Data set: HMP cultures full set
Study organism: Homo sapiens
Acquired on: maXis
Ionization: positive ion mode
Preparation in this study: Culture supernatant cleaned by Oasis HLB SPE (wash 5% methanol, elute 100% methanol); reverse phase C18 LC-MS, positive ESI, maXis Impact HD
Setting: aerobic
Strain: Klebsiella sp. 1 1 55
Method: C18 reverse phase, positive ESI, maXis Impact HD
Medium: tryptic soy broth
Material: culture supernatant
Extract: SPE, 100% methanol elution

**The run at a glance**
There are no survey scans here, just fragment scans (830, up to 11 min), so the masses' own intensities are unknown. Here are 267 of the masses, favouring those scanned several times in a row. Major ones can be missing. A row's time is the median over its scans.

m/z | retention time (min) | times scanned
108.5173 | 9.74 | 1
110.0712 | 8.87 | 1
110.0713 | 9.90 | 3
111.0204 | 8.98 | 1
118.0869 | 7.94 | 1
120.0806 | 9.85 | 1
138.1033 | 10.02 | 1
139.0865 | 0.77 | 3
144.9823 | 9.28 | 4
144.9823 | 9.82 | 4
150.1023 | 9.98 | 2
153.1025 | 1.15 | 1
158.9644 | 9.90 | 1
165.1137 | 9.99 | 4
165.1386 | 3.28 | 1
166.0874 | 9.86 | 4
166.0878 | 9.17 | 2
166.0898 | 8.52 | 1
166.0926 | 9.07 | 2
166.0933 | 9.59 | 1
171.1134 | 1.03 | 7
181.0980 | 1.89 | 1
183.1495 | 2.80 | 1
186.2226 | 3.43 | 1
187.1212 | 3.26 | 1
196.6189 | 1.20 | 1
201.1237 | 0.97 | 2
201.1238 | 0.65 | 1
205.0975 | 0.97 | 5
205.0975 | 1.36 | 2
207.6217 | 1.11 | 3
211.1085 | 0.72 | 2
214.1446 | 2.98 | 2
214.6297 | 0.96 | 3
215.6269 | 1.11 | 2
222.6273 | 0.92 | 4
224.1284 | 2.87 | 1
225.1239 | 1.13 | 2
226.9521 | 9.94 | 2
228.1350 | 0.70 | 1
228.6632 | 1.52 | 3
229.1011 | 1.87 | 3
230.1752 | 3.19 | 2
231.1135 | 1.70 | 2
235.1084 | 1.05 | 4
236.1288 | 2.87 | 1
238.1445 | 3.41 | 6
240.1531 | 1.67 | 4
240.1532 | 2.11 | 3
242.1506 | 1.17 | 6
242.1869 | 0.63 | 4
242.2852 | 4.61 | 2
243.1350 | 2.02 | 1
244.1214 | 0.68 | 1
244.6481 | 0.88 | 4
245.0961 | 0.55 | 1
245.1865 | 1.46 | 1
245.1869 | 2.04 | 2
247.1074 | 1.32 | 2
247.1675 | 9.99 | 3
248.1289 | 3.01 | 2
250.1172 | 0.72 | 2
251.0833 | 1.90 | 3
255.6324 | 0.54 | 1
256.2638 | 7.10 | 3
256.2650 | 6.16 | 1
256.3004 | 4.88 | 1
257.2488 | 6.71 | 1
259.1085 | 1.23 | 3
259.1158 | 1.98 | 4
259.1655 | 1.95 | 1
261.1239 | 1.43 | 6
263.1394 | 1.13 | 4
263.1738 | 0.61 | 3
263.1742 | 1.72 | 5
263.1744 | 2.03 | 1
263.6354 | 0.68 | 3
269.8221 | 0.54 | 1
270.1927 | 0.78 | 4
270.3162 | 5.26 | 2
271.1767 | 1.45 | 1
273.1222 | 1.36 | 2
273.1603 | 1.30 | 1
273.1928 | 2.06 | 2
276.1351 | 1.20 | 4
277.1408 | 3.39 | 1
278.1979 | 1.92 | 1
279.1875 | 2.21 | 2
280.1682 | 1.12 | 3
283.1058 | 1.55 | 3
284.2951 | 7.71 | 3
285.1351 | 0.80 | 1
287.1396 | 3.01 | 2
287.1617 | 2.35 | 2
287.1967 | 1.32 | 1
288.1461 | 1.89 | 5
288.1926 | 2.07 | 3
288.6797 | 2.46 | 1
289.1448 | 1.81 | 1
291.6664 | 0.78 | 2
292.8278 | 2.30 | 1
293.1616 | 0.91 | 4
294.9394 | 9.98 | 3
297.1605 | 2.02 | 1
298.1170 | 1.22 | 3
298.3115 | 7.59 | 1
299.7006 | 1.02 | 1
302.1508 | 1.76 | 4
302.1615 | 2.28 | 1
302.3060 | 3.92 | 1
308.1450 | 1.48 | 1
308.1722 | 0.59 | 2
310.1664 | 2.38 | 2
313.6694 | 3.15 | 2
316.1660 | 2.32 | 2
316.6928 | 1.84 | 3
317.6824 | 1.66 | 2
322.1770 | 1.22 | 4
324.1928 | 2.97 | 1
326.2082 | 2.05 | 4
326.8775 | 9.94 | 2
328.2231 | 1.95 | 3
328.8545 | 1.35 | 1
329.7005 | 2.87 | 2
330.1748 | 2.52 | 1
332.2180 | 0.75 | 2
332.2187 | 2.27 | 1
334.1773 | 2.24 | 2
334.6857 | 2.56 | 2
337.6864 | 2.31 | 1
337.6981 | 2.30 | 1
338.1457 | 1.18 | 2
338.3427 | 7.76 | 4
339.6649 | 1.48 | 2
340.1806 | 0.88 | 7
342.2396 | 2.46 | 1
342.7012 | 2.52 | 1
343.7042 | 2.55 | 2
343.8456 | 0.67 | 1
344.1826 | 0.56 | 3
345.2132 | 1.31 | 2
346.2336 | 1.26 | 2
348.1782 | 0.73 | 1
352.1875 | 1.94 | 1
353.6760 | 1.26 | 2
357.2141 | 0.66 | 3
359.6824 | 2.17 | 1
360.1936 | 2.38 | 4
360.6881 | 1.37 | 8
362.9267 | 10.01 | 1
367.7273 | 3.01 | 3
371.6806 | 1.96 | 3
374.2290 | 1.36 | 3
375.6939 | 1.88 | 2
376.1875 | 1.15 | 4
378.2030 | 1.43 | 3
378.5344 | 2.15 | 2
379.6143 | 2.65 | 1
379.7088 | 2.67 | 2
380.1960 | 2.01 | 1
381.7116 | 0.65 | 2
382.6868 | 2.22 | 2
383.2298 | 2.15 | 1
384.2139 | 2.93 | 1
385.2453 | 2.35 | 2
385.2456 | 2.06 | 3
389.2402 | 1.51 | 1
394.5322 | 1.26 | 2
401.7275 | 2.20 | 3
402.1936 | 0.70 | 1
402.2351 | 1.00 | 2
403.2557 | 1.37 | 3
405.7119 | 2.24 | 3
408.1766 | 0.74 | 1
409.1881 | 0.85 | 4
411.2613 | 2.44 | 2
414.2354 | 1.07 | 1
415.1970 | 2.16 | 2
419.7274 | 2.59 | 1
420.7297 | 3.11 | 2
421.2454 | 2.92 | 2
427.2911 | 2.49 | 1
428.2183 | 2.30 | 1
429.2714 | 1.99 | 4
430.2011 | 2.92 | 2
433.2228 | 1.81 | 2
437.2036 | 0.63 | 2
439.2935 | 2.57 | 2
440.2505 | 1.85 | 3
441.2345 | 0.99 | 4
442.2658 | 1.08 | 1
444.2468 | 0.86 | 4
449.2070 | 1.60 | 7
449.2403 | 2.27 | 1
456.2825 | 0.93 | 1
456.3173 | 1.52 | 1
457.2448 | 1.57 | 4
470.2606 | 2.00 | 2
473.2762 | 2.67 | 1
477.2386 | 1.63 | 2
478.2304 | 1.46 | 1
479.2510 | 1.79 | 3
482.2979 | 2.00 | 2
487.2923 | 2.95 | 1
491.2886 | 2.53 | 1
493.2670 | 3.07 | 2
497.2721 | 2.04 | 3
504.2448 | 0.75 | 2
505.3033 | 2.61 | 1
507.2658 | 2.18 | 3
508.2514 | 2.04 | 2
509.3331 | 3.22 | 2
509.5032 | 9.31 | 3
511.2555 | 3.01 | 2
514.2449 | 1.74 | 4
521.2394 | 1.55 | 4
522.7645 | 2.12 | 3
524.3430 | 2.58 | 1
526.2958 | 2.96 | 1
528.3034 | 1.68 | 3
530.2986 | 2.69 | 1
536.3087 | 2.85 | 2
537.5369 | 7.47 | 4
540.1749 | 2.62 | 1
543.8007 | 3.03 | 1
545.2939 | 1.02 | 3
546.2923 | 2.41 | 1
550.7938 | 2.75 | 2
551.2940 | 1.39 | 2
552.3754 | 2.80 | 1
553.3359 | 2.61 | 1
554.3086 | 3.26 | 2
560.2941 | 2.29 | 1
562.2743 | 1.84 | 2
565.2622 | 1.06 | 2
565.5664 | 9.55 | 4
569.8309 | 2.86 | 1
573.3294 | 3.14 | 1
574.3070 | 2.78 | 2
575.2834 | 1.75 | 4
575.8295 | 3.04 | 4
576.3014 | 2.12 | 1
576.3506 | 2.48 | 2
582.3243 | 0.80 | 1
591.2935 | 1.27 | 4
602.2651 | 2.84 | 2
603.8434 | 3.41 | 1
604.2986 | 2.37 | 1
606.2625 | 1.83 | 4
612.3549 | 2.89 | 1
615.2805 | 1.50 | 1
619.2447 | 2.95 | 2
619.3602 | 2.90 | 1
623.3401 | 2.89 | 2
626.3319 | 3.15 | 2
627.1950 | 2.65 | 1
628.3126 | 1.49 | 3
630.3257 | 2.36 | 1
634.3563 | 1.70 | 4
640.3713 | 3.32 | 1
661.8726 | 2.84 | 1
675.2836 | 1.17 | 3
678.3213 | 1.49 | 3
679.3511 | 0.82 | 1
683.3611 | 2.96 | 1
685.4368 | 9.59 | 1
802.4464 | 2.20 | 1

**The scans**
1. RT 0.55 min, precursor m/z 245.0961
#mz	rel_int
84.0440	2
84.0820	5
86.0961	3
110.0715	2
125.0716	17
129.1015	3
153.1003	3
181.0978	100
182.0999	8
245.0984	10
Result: Tentatively Cyclo(L-Pro-OMet), C[S+]([O-])CCC1NC(=O)C2CCCN2C1=O or a related isomer (C10H16N2O3S, [M+H]+). Confidence 0.61. Class: Carboxylic acids and derivatives.
Annotated peaks: 181.0978 = C9H13N2O2+ loss of CH4OS; 125.0716 = C6H9N2O+

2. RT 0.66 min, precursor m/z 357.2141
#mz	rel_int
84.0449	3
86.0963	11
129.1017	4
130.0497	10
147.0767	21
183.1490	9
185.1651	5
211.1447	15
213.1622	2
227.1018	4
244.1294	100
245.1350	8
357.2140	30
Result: Tentatively Ile-Pro-Gln, CCC(C)C(N)C(=O)N1CCCC1C(=O)NC(CCC(N)=O)C(=O)O or a related isomer (C16H28N4O5, [M+H]+). Confidence 0.52.
Annotated peaks: 357.2140 = precursor; 244.1294 = C10H18N3O4+; 227.1018 = C10H15N2O4+; 211.1447 = C11H19N2O2+; 185.1651 = C10H21N2O+; 183.1490 = C10H19N2O+; 147.0767 = C5H11N2O3+; 130.0497 = C5H8NO3+; 86.0963 = C5H12N+
Chance of each structure for C16H28N4O5 [M+H]+: Ile-Pro-Gln, CCC(C)C(N)C(=O)N1CCCC1C(=O)NC(CCC(N)=O)C(=O)O, p=26%; Leu-Pro-Gln, CC(C)CC(N)C(=O)N1CCCC1C(=O)NC(CCC(N)=O)C(=O)O, p=15%; other, p=59%

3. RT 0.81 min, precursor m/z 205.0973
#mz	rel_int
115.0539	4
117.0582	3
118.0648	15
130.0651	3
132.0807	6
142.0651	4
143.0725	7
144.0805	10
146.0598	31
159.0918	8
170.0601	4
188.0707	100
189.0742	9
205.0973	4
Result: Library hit: Tryptophan; C11H12N2O2; [M+H]+; NC(Cc1c[nH]c2ccccc12)C(=O)O. The spectrum does not separate it from O=C(O)CNCc1c[nH]c2ccccc12. Compound class: Organoheterocyclic compounds > Indoles and derivatives.
Annotated peaks: 205.0973 = precursor; 188.0707 = C11H10NO2+ loss of NH3; 170.0601 = C11H8NO+ loss of H2O + NH3; 159.0918 = C10H11N2+ loss of CH2O2; 146.0598 = C9H8NO+ loss of C2H5NO; 144.0805 = C10H10N+ loss of CH3NO2; 142.0651 = C10H8N+ loss of CH5NO2; 132.0807 = C9H10N+ loss of C2H3NO2; 130.0651 = C9H8N+ loss of C2H5NO2; 118.0648 = C8H8N+ loss of C3H5NO2; 115.0539 = C9H7+ loss of C2H6N2O2

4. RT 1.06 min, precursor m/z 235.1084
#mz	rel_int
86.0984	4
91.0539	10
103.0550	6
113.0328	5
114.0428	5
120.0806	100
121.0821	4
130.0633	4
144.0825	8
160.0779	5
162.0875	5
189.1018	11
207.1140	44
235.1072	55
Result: Tentatively CYCLO(-PHE-SER), O=C1NC(Cc2ccccc2)C(=O)NC1CO or a related isomer (C12H14N2O3, [M+H]+). Confidence 0.68. Class: Carboxylic acids and derivatives. A better scan would help confirm this.
Annotated peaks: 235.1072 = precursor; 189.1018 = C11H13N2O+ loss of CH2O2; 120.0806 = C8H10N+; 103.0550 = C8H7+; 91.0539 = C7H7+

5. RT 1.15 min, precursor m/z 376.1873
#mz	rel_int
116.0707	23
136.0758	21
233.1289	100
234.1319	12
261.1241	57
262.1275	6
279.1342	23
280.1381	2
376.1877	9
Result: [M+H]+ of C19H25N3O5; probably Pro-Tyr-Pro, O=C(NC(Cc1ccc(O)cc1)C(=O)N1CCCC1C(=O)O)C1CCCN1 or a near isomer. Confidence 0.74.
Annotated peaks: 376.1877 = precursor; 279.1342 = C14H19N2O4+ loss of C5H7NO; 261.1241 = C14H17N2O3+; 233.1289 = C13H17N2O2+; 136.0758 = C8H10NO+; 116.0707 = C5H10NO2+

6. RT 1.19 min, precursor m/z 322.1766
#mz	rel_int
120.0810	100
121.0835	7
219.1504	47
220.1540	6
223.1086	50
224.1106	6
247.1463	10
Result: [M+H]+ of C16H23N3O4; probably Val-Phe-Gly, CC(C)C(N)C(=O)NC(Cc1ccccc1)C(=O)NCC(=O)O or a near isomer. Confidence 0.79. Class: Polypeptides.
Annotated peaks: 223.1086 = C11H15N2O3+ loss of C5H9NO; 120.0810 = C8H10N+

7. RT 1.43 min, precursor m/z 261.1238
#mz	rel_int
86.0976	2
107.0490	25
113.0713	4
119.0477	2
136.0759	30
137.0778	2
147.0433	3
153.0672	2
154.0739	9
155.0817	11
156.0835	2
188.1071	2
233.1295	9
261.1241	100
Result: Formula C14H16N2O3, ion [M+H]+. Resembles cyclo(tyrosyl-prolyl) (O=C1C(Cc2ccc(O)cc2)N=C(O)C2CCCN12) but not peak for peak; possibly an isomer. Class: Organic acids and derivatives > Carboxylic acids and derivatives.
Annotated peaks: 261.1241 = precursor; 233.1295 = C13H17N2O2+ loss of CO; 188.1071 = C12H14NO+ loss of C2H3NO2; 155.0817 = C7H11N2O2+; 154.0739 = C7H10N2O2+•; 147.0433 = C9H7O2+; 136.0759 = C8H10NO+; 119.0477 = C8H7O+; 113.0713 = C5H9N2O+; 107.0490 = C7H7O+

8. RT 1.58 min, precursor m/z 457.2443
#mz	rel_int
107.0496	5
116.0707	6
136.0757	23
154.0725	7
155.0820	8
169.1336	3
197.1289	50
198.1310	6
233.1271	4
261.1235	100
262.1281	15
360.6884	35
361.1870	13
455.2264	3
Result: Tentatively Mabetailiamide, CC(C)C1NC(=O)C2CCCN2C(=O)C(Cc2ccc(O)cc2)NC(=O)C2CCCN2C1=O or a related isomer (C24H32N4O5, [M+H]+). Confidence 0.57. Class: Carboxylic acids and derivatives.
Annotated peaks: 361.1870 = C18H25N4O4+ loss of C6H8O; 261.1235 = C14H17N2O3+; 233.1271 = C13H17N2O2+; 197.1289 = C10H17N2O2+; 155.0820 = C7H11N2O2+; 136.0757 = C8H10NO+; 116.0707 = C5H10NO2+; 107.0496 = C7H7O+

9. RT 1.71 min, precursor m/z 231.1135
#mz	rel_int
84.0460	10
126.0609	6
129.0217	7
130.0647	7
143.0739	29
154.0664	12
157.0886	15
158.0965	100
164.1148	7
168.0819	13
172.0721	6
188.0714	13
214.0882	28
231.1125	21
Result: [M+H]+ of C13H14N2O2, probably Tetrahydroharman-3-carboxylic acid, CC1NC(C(=O)O)Cc2c1[nH]c1ccccc21. Confidence 0.80. Class: Harmala alkaloids. A better scan would help confirm this.
Annotated peaks: 231.1125 = precursor; 188.0714 = C11H10NO2+ loss of C2H5N; 158.0965 = C11H12N+ loss of C2H3NO2; 157.0886 = C11H11N+•; 130.0647 = C9H8N+ indolylmethyl (quinolinium)
Chance of each structure for C13H14N2O2 [M+H]+: Tetrahydroharman-3-carboxylic acid, CC1NC(C(=O)O)Cc2c1[nH]c1ccccc21, p=80%; other, p=20%

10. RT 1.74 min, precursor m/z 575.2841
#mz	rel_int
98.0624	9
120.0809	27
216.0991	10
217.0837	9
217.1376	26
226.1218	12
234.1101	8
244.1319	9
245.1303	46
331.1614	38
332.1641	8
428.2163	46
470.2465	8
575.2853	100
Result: [M+H]+ of C27H38N6O8; probably NC(=O)CCC(NC(=O)C1CCCN1C(=O)C1CCCN1C(=O)C(N)Cc1ccccc1)C(=O)NC(CO)C(=O)O or a near isomer. Confidence 0.74. Class: Polypeptides.
Annotated peaks: 575.2853 = precursor; 470.2465 = C22H36N3O8+; 428.2163 = C23H30N3O5+; 331.1614 = C13H23N4O6+; 245.1303 = C19H17+; 244.1319 = C15H18NO2+; 226.1218 = C15H16NO+; 120.0809 = C8H10N+

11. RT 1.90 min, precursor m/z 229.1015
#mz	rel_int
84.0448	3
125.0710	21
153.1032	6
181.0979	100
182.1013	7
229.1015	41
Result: Tentatively cyclo(methionylpropyl), CSCCC1NC(=O)C2CCCN2C1=O or a related isomer (C10H16N2O2S, [M+H]+). Confidence 0.60.
Annotated peaks: 229.1015 = precursor; 181.0979 = C9H13N2O2+ loss of CH4S; 125.0710 = C6H9N2O+

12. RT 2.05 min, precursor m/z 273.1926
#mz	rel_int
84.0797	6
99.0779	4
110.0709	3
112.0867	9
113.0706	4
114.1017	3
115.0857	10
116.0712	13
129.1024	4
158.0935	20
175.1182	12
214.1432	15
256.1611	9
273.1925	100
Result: [M+H]+ of C12H24N4O3. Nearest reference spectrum Arg-C6:0, C(CC)CCC(=O)NC(CCCNC(=N)N)C(=O)O; the fit is partial, so an isomer is as likely.
Annotated peaks: 273.1925 = precursor; 214.1432 = C11H20NO3+ loss of CH5N3; 175.1182 = C6H15N4O2+ loss of C6H10O; 116.0712 = C5H10NO2+; 115.0857 = C5H11N2O+; 114.1017 = C5H12N3+; 113.0706 = C5H9N2O+; 112.0867 = C5H10N3+; 110.0709 = C5H8N3+; 84.0797 = C5H10N+

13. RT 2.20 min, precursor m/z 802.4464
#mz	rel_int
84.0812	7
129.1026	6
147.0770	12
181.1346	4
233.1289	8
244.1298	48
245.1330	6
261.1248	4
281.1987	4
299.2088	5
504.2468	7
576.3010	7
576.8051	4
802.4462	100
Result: Tentatively CC(NC(=O)C(N)CCCCN)C(=O)NC(C(=O)N1CCCC1C(=O)NC(Cc1ccc(O)cc1)C(=O)N1CCCC1C(=O)NC(CCC(N)=O)C(=O)O)C(C)C or a related isomer (C38H59N9O10, [M+H]+). Confidence 0.56. Class: Carboxylic acids and derivatives.
Annotated peaks: 802.4462 = precursor; 281.1987 = C19H25N2+; 233.1289 = C13H17N2O2+; 147.0770 = C5H11N2O3+; 129.1026 = C6H13N2O+; 84.0812 = C5H10N+

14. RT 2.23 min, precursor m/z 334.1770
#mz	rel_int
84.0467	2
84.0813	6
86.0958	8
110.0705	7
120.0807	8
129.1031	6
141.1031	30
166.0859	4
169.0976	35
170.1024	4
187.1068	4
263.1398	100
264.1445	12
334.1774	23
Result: [M+H]+ of C17H23N3O4; probably Ala-Pro-Phe, CC(N)C(=O)N1CCCC1C(=O)NC(Cc1ccccc1)C(=O)O or a near isomer. Confidence 0.75. Class: Polypeptides.
Annotated peaks: 334.1774 = precursor; 263.1398 = C14H19N2O3+ loss of C3H5NO; 187.1068 = C8H15N2O3+; 169.0976 = C8H13N2O2+; 166.0859 = C9H12NO2+; 129.1031 = C6H13N2O+; 120.0807 = C8H10N+; 110.0705 = C5H8N3+; 86.0958 = C5H12N+; 84.0813 = C5H10N+

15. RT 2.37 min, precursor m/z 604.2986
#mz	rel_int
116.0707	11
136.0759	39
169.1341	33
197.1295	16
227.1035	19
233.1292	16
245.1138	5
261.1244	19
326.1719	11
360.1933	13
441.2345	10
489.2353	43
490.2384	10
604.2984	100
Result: [M+H]+ of C29H41N5O9; probably beta-casochemotide-1, CC(C)C(NC(=O)C1CCCN1C(=O)C(N)Cc1ccc(O)cc1)C(=O)NC(CCC(=O)O)C(=O)N1CCCC1C(=O)O or a near isomer. Confidence 0.78. Class: Polypeptides.
Annotated peaks: 604.2984 = precursor; 261.1244 = C14H17N2O3+; 245.1138 = C10H17N2O5+; 233.1292 = C13H17N2O2+; 227.1035 = C10H15N2O4+; 169.1341 = C9H17N2O+; 136.0759 = C8H10NO+; 116.0707 = C5H10NO2+

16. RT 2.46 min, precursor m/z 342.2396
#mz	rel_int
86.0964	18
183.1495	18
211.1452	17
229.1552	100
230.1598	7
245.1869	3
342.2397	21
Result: diprotin A, C17H31N3O4, [M+H]+, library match (level 2). SMILES CCC(C)C(N)C(=O)N1CCCC1C(=O)NC(C(=O)O)C(C)CC Isomers are not excluded. Compound class: Organic acids and derivatives > Carboxylic acids and derivatives.
Annotated peaks: 342.2397 = precursor; 229.1552 = C11H21N2O3+; 183.1495 = C10H19N2O+; 86.0964 = C5H12N+

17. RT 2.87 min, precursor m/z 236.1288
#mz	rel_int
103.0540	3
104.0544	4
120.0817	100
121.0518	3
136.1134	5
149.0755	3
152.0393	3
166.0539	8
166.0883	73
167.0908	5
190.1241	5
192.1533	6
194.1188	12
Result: Phe-C4:0, CCCC(=O)NC(Cc1ccccc1)C(=O)O or a close isomer (C13H17NO3, [M+H]+). Confidence 0.92. Class: Carboxylic acids and derivatives. A better scan would help confirm this.
Annotated peaks: 120.0817 = C8H10N+
Chance of each structure for C13H17NO3 [M+H]+: Phe-C4:0, CCCC(=O)NC(Cc1ccccc1)C(=O)O, p=20%; 2-(2-methylpropanoylamino)-3-phenylpropanoic acid, CC(C)C(=O)NC(Cc1ccccc1)C(=O)O, p=7%; other, p=73%

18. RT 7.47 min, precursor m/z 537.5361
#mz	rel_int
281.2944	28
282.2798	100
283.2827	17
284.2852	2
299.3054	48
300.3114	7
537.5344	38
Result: Tentatively N-[2-(hexadecanoylamino)ethyl]hexadecanamide, CCCCCCCCCCCCCCCC(=O)NCCNC(=O)CCCCCCCCCCCCCCC or a related isomer (C34H68N2O2, [M+H]+). Confidence 0.68. Class: Fatty Acyls.
Annotated peaks: 537.5344 = precursor; 299.3054 = C18H39N2O+; 282.2798 = C18H36NO+; 281.2944 = C18H37N2+

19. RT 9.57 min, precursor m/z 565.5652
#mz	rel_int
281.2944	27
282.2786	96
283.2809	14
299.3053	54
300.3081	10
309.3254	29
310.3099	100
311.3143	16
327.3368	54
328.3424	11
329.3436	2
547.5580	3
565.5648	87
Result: [M+H]+ of C36H72N2O2; probably N-[2-(hexadecanoylamino)ethyl]octadecanamide, CCCCCCCCCCCCCCCCCC(=O)NCCNC(=O)CCCCCCCCCCCCCCC or a near isomer. Confidence 0.73. Class: Fatty Acyls.
Annotated peaks: 565.5648 = precursor; 327.3368 = C20H43N2O+; 310.3099 = C20H40NO+; 309.3254 = C20H41N2+; 299.3053 = C18H39N2O+; 282.2786 = C18H36NO+; 281.2944 = C18H37N2+

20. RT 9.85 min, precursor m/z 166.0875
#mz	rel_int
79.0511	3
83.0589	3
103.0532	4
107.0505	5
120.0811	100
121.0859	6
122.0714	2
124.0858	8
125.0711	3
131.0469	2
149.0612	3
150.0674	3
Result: Level 2: Phenylalanine | C9H11NO2 | [M+H]+ | NC(Cc1ccccc1)C(=O)O. Belongs to Organic acids and derivatives / Carboxylic acids and derivatives.
Annotated peaks: 120.0811 = C8H10N+ loss of CH2O2; 103.0532 = C8H7+ loss of CH5NO2

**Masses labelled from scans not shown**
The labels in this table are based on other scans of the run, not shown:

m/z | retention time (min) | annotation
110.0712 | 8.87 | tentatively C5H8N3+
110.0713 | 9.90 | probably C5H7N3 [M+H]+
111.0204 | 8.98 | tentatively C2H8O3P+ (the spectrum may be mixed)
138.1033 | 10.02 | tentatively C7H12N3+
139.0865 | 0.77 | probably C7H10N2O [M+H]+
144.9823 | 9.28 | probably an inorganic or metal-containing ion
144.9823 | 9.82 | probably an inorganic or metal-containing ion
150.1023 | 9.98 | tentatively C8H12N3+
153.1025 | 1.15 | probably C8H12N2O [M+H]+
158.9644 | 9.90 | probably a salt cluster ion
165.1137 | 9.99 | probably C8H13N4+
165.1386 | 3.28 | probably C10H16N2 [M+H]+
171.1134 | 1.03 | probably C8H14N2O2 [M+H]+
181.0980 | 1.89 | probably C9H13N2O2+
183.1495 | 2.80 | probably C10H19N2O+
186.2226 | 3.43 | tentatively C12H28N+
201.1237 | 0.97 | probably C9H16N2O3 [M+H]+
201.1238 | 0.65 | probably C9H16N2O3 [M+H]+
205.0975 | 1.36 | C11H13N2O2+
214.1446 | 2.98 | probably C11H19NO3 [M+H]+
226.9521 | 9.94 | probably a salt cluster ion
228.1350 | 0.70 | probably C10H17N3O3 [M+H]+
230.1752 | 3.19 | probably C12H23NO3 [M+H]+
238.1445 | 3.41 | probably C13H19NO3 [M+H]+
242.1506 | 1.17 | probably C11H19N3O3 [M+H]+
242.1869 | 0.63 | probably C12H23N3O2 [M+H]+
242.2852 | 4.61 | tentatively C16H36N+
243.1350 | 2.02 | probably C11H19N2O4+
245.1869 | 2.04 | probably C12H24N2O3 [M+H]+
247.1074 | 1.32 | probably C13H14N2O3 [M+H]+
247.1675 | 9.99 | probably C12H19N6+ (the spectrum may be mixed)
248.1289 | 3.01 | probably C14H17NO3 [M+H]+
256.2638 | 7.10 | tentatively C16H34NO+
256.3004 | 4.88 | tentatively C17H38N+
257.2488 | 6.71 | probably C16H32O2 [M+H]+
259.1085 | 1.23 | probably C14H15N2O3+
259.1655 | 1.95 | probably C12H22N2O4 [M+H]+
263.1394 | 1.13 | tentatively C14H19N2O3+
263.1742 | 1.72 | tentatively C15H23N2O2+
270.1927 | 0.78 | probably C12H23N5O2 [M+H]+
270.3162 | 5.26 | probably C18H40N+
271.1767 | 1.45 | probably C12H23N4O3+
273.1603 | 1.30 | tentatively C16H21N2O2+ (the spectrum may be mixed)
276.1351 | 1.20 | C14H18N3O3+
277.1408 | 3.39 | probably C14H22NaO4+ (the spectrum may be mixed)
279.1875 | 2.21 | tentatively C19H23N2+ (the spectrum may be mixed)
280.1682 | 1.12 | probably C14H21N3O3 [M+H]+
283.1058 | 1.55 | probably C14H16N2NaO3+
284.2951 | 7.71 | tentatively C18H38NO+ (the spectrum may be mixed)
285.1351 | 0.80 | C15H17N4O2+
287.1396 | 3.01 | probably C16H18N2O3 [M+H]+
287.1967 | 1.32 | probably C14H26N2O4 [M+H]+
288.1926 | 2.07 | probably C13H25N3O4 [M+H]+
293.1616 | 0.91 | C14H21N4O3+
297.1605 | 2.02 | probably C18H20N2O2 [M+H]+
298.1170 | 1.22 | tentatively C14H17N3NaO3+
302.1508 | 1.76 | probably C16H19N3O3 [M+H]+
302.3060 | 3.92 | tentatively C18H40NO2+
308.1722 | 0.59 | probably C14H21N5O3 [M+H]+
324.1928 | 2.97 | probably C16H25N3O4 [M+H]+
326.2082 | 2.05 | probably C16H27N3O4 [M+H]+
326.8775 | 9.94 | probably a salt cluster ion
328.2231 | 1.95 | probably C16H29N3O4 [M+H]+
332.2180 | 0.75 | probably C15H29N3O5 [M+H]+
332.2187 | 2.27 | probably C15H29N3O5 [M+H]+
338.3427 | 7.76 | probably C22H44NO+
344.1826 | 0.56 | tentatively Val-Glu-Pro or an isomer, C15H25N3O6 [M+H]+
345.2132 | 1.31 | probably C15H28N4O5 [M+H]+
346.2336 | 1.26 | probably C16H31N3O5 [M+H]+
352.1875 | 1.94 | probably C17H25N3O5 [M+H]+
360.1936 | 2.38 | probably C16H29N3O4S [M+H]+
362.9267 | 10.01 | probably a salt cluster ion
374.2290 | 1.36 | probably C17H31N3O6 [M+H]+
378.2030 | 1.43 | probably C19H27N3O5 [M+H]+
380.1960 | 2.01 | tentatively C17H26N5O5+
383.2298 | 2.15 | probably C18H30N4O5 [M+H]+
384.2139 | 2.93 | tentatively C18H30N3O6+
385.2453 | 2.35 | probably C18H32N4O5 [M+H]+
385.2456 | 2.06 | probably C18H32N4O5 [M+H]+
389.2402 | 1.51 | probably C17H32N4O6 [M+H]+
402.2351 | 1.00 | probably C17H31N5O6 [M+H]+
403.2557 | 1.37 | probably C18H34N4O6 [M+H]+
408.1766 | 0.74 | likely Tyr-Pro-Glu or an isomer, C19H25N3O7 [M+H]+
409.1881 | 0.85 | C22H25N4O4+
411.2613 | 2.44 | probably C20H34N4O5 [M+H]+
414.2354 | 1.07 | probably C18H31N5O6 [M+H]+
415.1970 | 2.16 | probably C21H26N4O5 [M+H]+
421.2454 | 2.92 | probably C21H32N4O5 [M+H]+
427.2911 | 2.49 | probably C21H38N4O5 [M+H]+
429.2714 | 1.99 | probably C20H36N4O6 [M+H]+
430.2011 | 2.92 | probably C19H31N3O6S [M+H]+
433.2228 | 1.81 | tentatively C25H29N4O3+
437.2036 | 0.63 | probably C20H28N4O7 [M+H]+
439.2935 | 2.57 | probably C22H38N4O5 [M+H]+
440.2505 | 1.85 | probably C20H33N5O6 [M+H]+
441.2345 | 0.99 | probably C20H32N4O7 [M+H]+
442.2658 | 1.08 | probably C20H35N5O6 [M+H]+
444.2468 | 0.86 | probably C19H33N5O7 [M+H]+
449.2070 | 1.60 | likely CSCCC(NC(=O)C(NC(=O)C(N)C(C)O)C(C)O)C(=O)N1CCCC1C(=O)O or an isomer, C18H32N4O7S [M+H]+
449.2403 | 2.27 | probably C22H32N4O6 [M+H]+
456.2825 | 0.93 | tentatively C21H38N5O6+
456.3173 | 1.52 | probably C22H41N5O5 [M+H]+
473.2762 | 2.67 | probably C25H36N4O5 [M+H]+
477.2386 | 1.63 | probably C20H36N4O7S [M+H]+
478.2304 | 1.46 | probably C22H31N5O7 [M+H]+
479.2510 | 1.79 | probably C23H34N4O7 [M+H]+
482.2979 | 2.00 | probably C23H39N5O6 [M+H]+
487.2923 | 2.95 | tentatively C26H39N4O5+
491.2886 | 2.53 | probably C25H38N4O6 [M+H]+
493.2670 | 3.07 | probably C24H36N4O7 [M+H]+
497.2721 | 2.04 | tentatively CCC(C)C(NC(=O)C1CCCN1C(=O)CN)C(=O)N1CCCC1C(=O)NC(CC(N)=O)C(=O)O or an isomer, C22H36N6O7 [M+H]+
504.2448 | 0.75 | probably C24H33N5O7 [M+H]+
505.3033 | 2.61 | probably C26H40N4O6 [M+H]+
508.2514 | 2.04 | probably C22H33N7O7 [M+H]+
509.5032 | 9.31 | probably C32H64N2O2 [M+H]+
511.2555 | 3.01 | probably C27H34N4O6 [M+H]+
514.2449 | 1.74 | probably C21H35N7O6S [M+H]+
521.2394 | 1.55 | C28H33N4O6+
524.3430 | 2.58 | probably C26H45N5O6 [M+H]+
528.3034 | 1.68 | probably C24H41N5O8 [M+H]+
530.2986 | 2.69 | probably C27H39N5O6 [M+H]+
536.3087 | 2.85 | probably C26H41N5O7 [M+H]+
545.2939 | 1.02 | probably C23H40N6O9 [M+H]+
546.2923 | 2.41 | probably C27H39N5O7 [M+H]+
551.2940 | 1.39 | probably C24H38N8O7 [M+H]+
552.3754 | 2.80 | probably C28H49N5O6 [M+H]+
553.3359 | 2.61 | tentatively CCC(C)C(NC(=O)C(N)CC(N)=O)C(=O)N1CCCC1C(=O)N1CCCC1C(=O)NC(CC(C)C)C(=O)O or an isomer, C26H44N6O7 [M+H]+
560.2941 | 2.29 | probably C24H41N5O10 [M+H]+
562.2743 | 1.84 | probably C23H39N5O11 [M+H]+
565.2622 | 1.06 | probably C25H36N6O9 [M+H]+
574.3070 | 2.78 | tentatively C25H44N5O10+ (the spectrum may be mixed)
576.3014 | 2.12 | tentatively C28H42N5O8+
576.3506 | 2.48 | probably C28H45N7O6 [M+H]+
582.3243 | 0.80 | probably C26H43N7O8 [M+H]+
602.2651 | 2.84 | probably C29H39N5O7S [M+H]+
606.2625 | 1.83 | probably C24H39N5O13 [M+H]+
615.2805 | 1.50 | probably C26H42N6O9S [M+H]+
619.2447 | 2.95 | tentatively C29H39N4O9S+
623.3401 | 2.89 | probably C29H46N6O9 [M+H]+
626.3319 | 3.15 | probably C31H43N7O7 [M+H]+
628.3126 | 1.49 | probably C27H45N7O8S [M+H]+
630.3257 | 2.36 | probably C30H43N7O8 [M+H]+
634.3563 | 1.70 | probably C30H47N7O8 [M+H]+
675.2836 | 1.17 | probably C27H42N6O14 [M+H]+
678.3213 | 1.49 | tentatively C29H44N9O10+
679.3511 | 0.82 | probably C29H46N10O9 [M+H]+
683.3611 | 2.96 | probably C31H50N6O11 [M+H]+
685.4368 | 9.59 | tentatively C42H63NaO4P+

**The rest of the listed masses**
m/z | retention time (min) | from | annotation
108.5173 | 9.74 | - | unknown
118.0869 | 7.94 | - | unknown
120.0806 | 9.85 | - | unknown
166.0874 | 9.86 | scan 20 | putatively Phenylalanine, C9H11NO2 [M+H]+
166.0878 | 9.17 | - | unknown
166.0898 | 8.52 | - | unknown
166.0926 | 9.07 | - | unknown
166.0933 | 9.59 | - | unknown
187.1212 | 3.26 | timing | probably [M+Na]+ of the molecule that gives 165.1386 (C10H16N2)
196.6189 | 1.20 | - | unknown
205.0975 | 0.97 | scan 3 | putatively Tryptophan or an isomer, C11H12N2O2 [M+H]+
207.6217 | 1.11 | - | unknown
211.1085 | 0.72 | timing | probably [M+H-NH3]+ of the molecule that gives 228.1350 (C10H17N3O3)
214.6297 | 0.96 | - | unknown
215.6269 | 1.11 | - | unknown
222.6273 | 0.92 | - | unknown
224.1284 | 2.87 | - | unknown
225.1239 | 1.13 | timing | probably [M+H-NH3]+ of the molecule that gives 242.1506 (C11H19N3O3)
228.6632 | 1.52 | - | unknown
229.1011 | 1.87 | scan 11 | tentatively cyclo(methionylpropyl) or an isomer, C10H16N2O2S [M+H]+
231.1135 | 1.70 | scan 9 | likely Tetrahydroharman-3-carboxylic acid, C13H14N2O2 [M+H]+
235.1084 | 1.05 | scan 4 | tentatively CYCLO(-PHE-SER) or an isomer, C12H14N2O3 [M+H]+
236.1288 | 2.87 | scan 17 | likely Phe-C4:0 or an isomer, C13H17NO3 [M+H]+
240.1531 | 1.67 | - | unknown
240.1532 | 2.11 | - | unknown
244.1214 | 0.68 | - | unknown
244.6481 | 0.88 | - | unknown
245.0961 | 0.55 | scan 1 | tentatively Cyclo(L-Pro-OMet) or an isomer, C10H16N2O3S [M+H]+
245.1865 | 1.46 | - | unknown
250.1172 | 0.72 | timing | probably [M+Na]+ of the molecule that gives 228.1350 (C10H17N3O3)
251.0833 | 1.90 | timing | probably [M+Na]+ of the molecule that gives 229.1011 (tentatively cyclo(methionylpropyl) or an isomer)
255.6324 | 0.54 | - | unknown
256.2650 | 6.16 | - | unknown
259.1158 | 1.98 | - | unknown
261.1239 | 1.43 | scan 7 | tentatively cyclo(tyrosyl-prolyl) or an isomer, C14H16N2O3 [M+H]+
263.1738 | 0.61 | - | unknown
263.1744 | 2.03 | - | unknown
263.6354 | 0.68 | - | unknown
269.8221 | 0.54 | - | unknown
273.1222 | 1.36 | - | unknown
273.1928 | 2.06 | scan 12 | tentatively Arg-C6:0 or an isomer, C12H24N4O3 [M+H]+
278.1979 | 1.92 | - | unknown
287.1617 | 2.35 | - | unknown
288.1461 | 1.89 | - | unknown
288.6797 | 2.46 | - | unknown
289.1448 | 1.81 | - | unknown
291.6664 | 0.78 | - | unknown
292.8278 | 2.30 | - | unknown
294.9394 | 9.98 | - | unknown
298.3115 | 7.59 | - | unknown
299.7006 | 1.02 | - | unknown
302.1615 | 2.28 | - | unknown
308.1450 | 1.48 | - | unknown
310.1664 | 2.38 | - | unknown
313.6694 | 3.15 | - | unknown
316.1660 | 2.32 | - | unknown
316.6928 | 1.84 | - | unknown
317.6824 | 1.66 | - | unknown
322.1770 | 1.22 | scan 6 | likely Val-Phe-Gly or an isomer, C16H23N3O4 [M+H]+
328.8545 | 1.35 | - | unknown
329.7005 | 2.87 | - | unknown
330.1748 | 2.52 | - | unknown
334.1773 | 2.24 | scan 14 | likely Ala-Pro-Phe or an isomer, C17H23N3O4 [M+H]+
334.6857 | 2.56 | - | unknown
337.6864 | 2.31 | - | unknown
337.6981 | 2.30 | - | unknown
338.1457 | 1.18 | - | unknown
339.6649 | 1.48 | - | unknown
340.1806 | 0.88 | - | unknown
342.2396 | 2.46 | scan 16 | putatively diprotin A or an isomer, C17H31N3O4 [M+H]+
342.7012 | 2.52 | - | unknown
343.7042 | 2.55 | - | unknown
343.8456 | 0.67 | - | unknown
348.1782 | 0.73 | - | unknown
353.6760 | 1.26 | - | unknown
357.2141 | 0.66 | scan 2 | tentatively Ile-Pro-Gln or an isomer, C16H28N4O5 [M+H]+
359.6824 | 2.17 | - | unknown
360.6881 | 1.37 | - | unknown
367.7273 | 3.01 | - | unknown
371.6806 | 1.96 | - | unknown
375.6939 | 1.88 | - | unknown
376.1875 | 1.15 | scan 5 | likely Pro-Tyr-Pro or an isomer, C19H25N3O5 [M+H]+
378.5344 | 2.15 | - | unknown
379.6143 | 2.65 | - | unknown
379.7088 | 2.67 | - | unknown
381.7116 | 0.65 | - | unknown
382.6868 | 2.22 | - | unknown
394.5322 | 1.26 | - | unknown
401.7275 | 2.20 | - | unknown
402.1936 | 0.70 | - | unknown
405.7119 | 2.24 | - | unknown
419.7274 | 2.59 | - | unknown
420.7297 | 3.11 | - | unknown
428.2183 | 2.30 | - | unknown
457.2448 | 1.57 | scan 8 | tentatively Mabetailiamide or an isomer, C24H32N4O5 [M+H]+
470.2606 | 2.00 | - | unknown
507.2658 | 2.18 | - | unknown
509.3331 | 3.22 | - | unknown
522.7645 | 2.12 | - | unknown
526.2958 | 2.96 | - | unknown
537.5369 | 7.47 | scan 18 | tentatively N-[2-(hexadecanoylamino)ethyl]hexadecanamide or an isomer, C34H68N2O2 [M+H]+, usually a lab contaminant
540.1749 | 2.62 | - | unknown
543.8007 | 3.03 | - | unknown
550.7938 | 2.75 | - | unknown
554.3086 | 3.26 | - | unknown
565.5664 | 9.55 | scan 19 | likely N-[2-(hexadecanoylamino)ethyl]octadecanamide or an isomer, C36H72N2O2 [M+H]+, usually a lab contaminant
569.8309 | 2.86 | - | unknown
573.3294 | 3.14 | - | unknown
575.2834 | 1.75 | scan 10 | likely NC(=O)CCC(NC(=O)C1CCCN1C(=O)C1CCCN1C(=O)C(N)Cc1ccccc1)C(=O)NC(CO)C(=O)O or an isomer, C27H38N6O8 [M+H]+
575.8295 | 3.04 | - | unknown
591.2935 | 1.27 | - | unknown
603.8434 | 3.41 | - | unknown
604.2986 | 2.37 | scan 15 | likely beta-casochemotide-1 or an isomer, C29H41N5O9 [M+H]+
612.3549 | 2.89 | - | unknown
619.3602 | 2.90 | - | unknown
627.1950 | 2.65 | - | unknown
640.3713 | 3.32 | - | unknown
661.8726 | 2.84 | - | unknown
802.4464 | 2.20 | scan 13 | tentatively CC(NC(=O)C(N)CCCCN)C(=O)NC(C(=O)N1CCCC1C(=O)NC(Cc1ccc(O)cc1)C(=O)N1CCCC1C(=O)NC(CCC(N)=O)C(=O)O)C(C)C or an isomer, C38H59N9O10 [M+H]+

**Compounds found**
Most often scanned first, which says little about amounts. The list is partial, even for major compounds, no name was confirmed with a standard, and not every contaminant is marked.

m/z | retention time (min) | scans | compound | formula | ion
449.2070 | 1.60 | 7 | likely CSCCC(NC(=O)C(NC(=O)C(N)C(C)O)C(C)O)C(=O)N1CCCC1C(=O)O or an isomer | C18H32N4O7S | [M+H]+
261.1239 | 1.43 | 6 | tentatively cyclo(tyrosyl-prolyl) or an isomer | C14H16N2O3 | [M+H]+
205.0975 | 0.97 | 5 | putatively Tryptophan or an isomer | C11H12N2O2 | [M+H]+
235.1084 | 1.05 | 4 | tentatively CYCLO(-PHE-SER) or an isomer | C12H14N2O3 | [M+H]+
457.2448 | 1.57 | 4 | tentatively Mabetailiamide or an isomer | C24H32N4O5 | [M+H]+
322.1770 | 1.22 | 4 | likely Val-Phe-Gly or an isomer | C16H23N3O4 | [M+H]+
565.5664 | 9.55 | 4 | likely N-[2-(hexadecanoylamino)ethyl]octadecanamide or an isomer, usually a lab contaminant | C36H72N2O2 | [M+H]+
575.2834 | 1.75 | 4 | likely NC(=O)CCC(NC(=O)C1CCCN1C(=O)C1CCCN1C(=O)C(N)Cc1ccccc1)C(=O)NC(CO)C(=O)O or an isomer | C27H38N6O8 | [M+H]+
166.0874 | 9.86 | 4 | putatively Phenylalanine | C9H11NO2 | [M+H]+
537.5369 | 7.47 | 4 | tentatively N-[2-(hexadecanoylamino)ethyl]hexadecanamide or an isomer, usually a lab contaminant | C34H68N2O2 | [M+H]+
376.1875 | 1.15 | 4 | likely Pro-Tyr-Pro or an isomer | C19H25N3O5 | [M+H]+
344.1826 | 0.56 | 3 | tentatively Val-Glu-Pro or an isomer | C15H25N3O6 | [M+H]+
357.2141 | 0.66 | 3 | tentatively Ile-Pro-Gln or an isomer | C16H28N4O5 | [M+H]+
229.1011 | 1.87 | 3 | tentatively cyclo(methionylpropyl) or an isomer | C10H16N2O2S | [M+H]+
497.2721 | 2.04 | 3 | tentatively CCC(C)C(NC(=O)C1CCCN1C(=O)CN)C(=O)N1CCCC1C(=O)NC(CC(N)=O)C(=O)O or an isomer | C22H36N6O7 | [M+H]+
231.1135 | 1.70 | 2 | likely Tetrahydroharman-3-carboxylic acid | C13H14N2O2 | [M+H]+
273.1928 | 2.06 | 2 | tentatively Arg-C6:0 or an isomer | C12H24N4O3 | [M+H]+
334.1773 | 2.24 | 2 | likely Ala-Pro-Phe or an isomer | C17H23N3O4 | [M+H]+
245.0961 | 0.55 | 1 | tentatively Cyclo(L-Pro-OMet) or an isomer | C10H16N2O3S | [M+H]+
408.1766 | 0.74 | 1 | likely Tyr-Pro-Glu or an isomer | C19H25N3O7 | [M+H]+
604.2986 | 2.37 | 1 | likely beta-casochemotide-1 or an isomer | C29H41N5O9 | [M+H]+
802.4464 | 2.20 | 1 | tentatively CC(NC(=O)C(N)CCCCN)C(=O)NC(C(=O)N1CCCC1C(=O)NC(Cc1ccc(O)cc1)C(=O)N1CCCC1C(=O)NC(CCC(N)=O)C(=O)O)C(C)C or an isomer | C38H59N9O10 | [M+H]+
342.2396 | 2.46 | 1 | putatively diprotin A or an isomer | C17H31N3O4 | [M+H]+
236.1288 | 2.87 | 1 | likely Phe-C4:0 or an isomer | C13H17NO3 | [M+H]+
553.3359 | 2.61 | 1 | tentatively CCC(C)C(NC(=O)C(N)CC(N)=O)C(=O)N1CCCC1C(=O)N1CCCC1C(=O)NC(CC(C)C)C(=O)O or an isomer | C26H44N6O7 | [M+H]+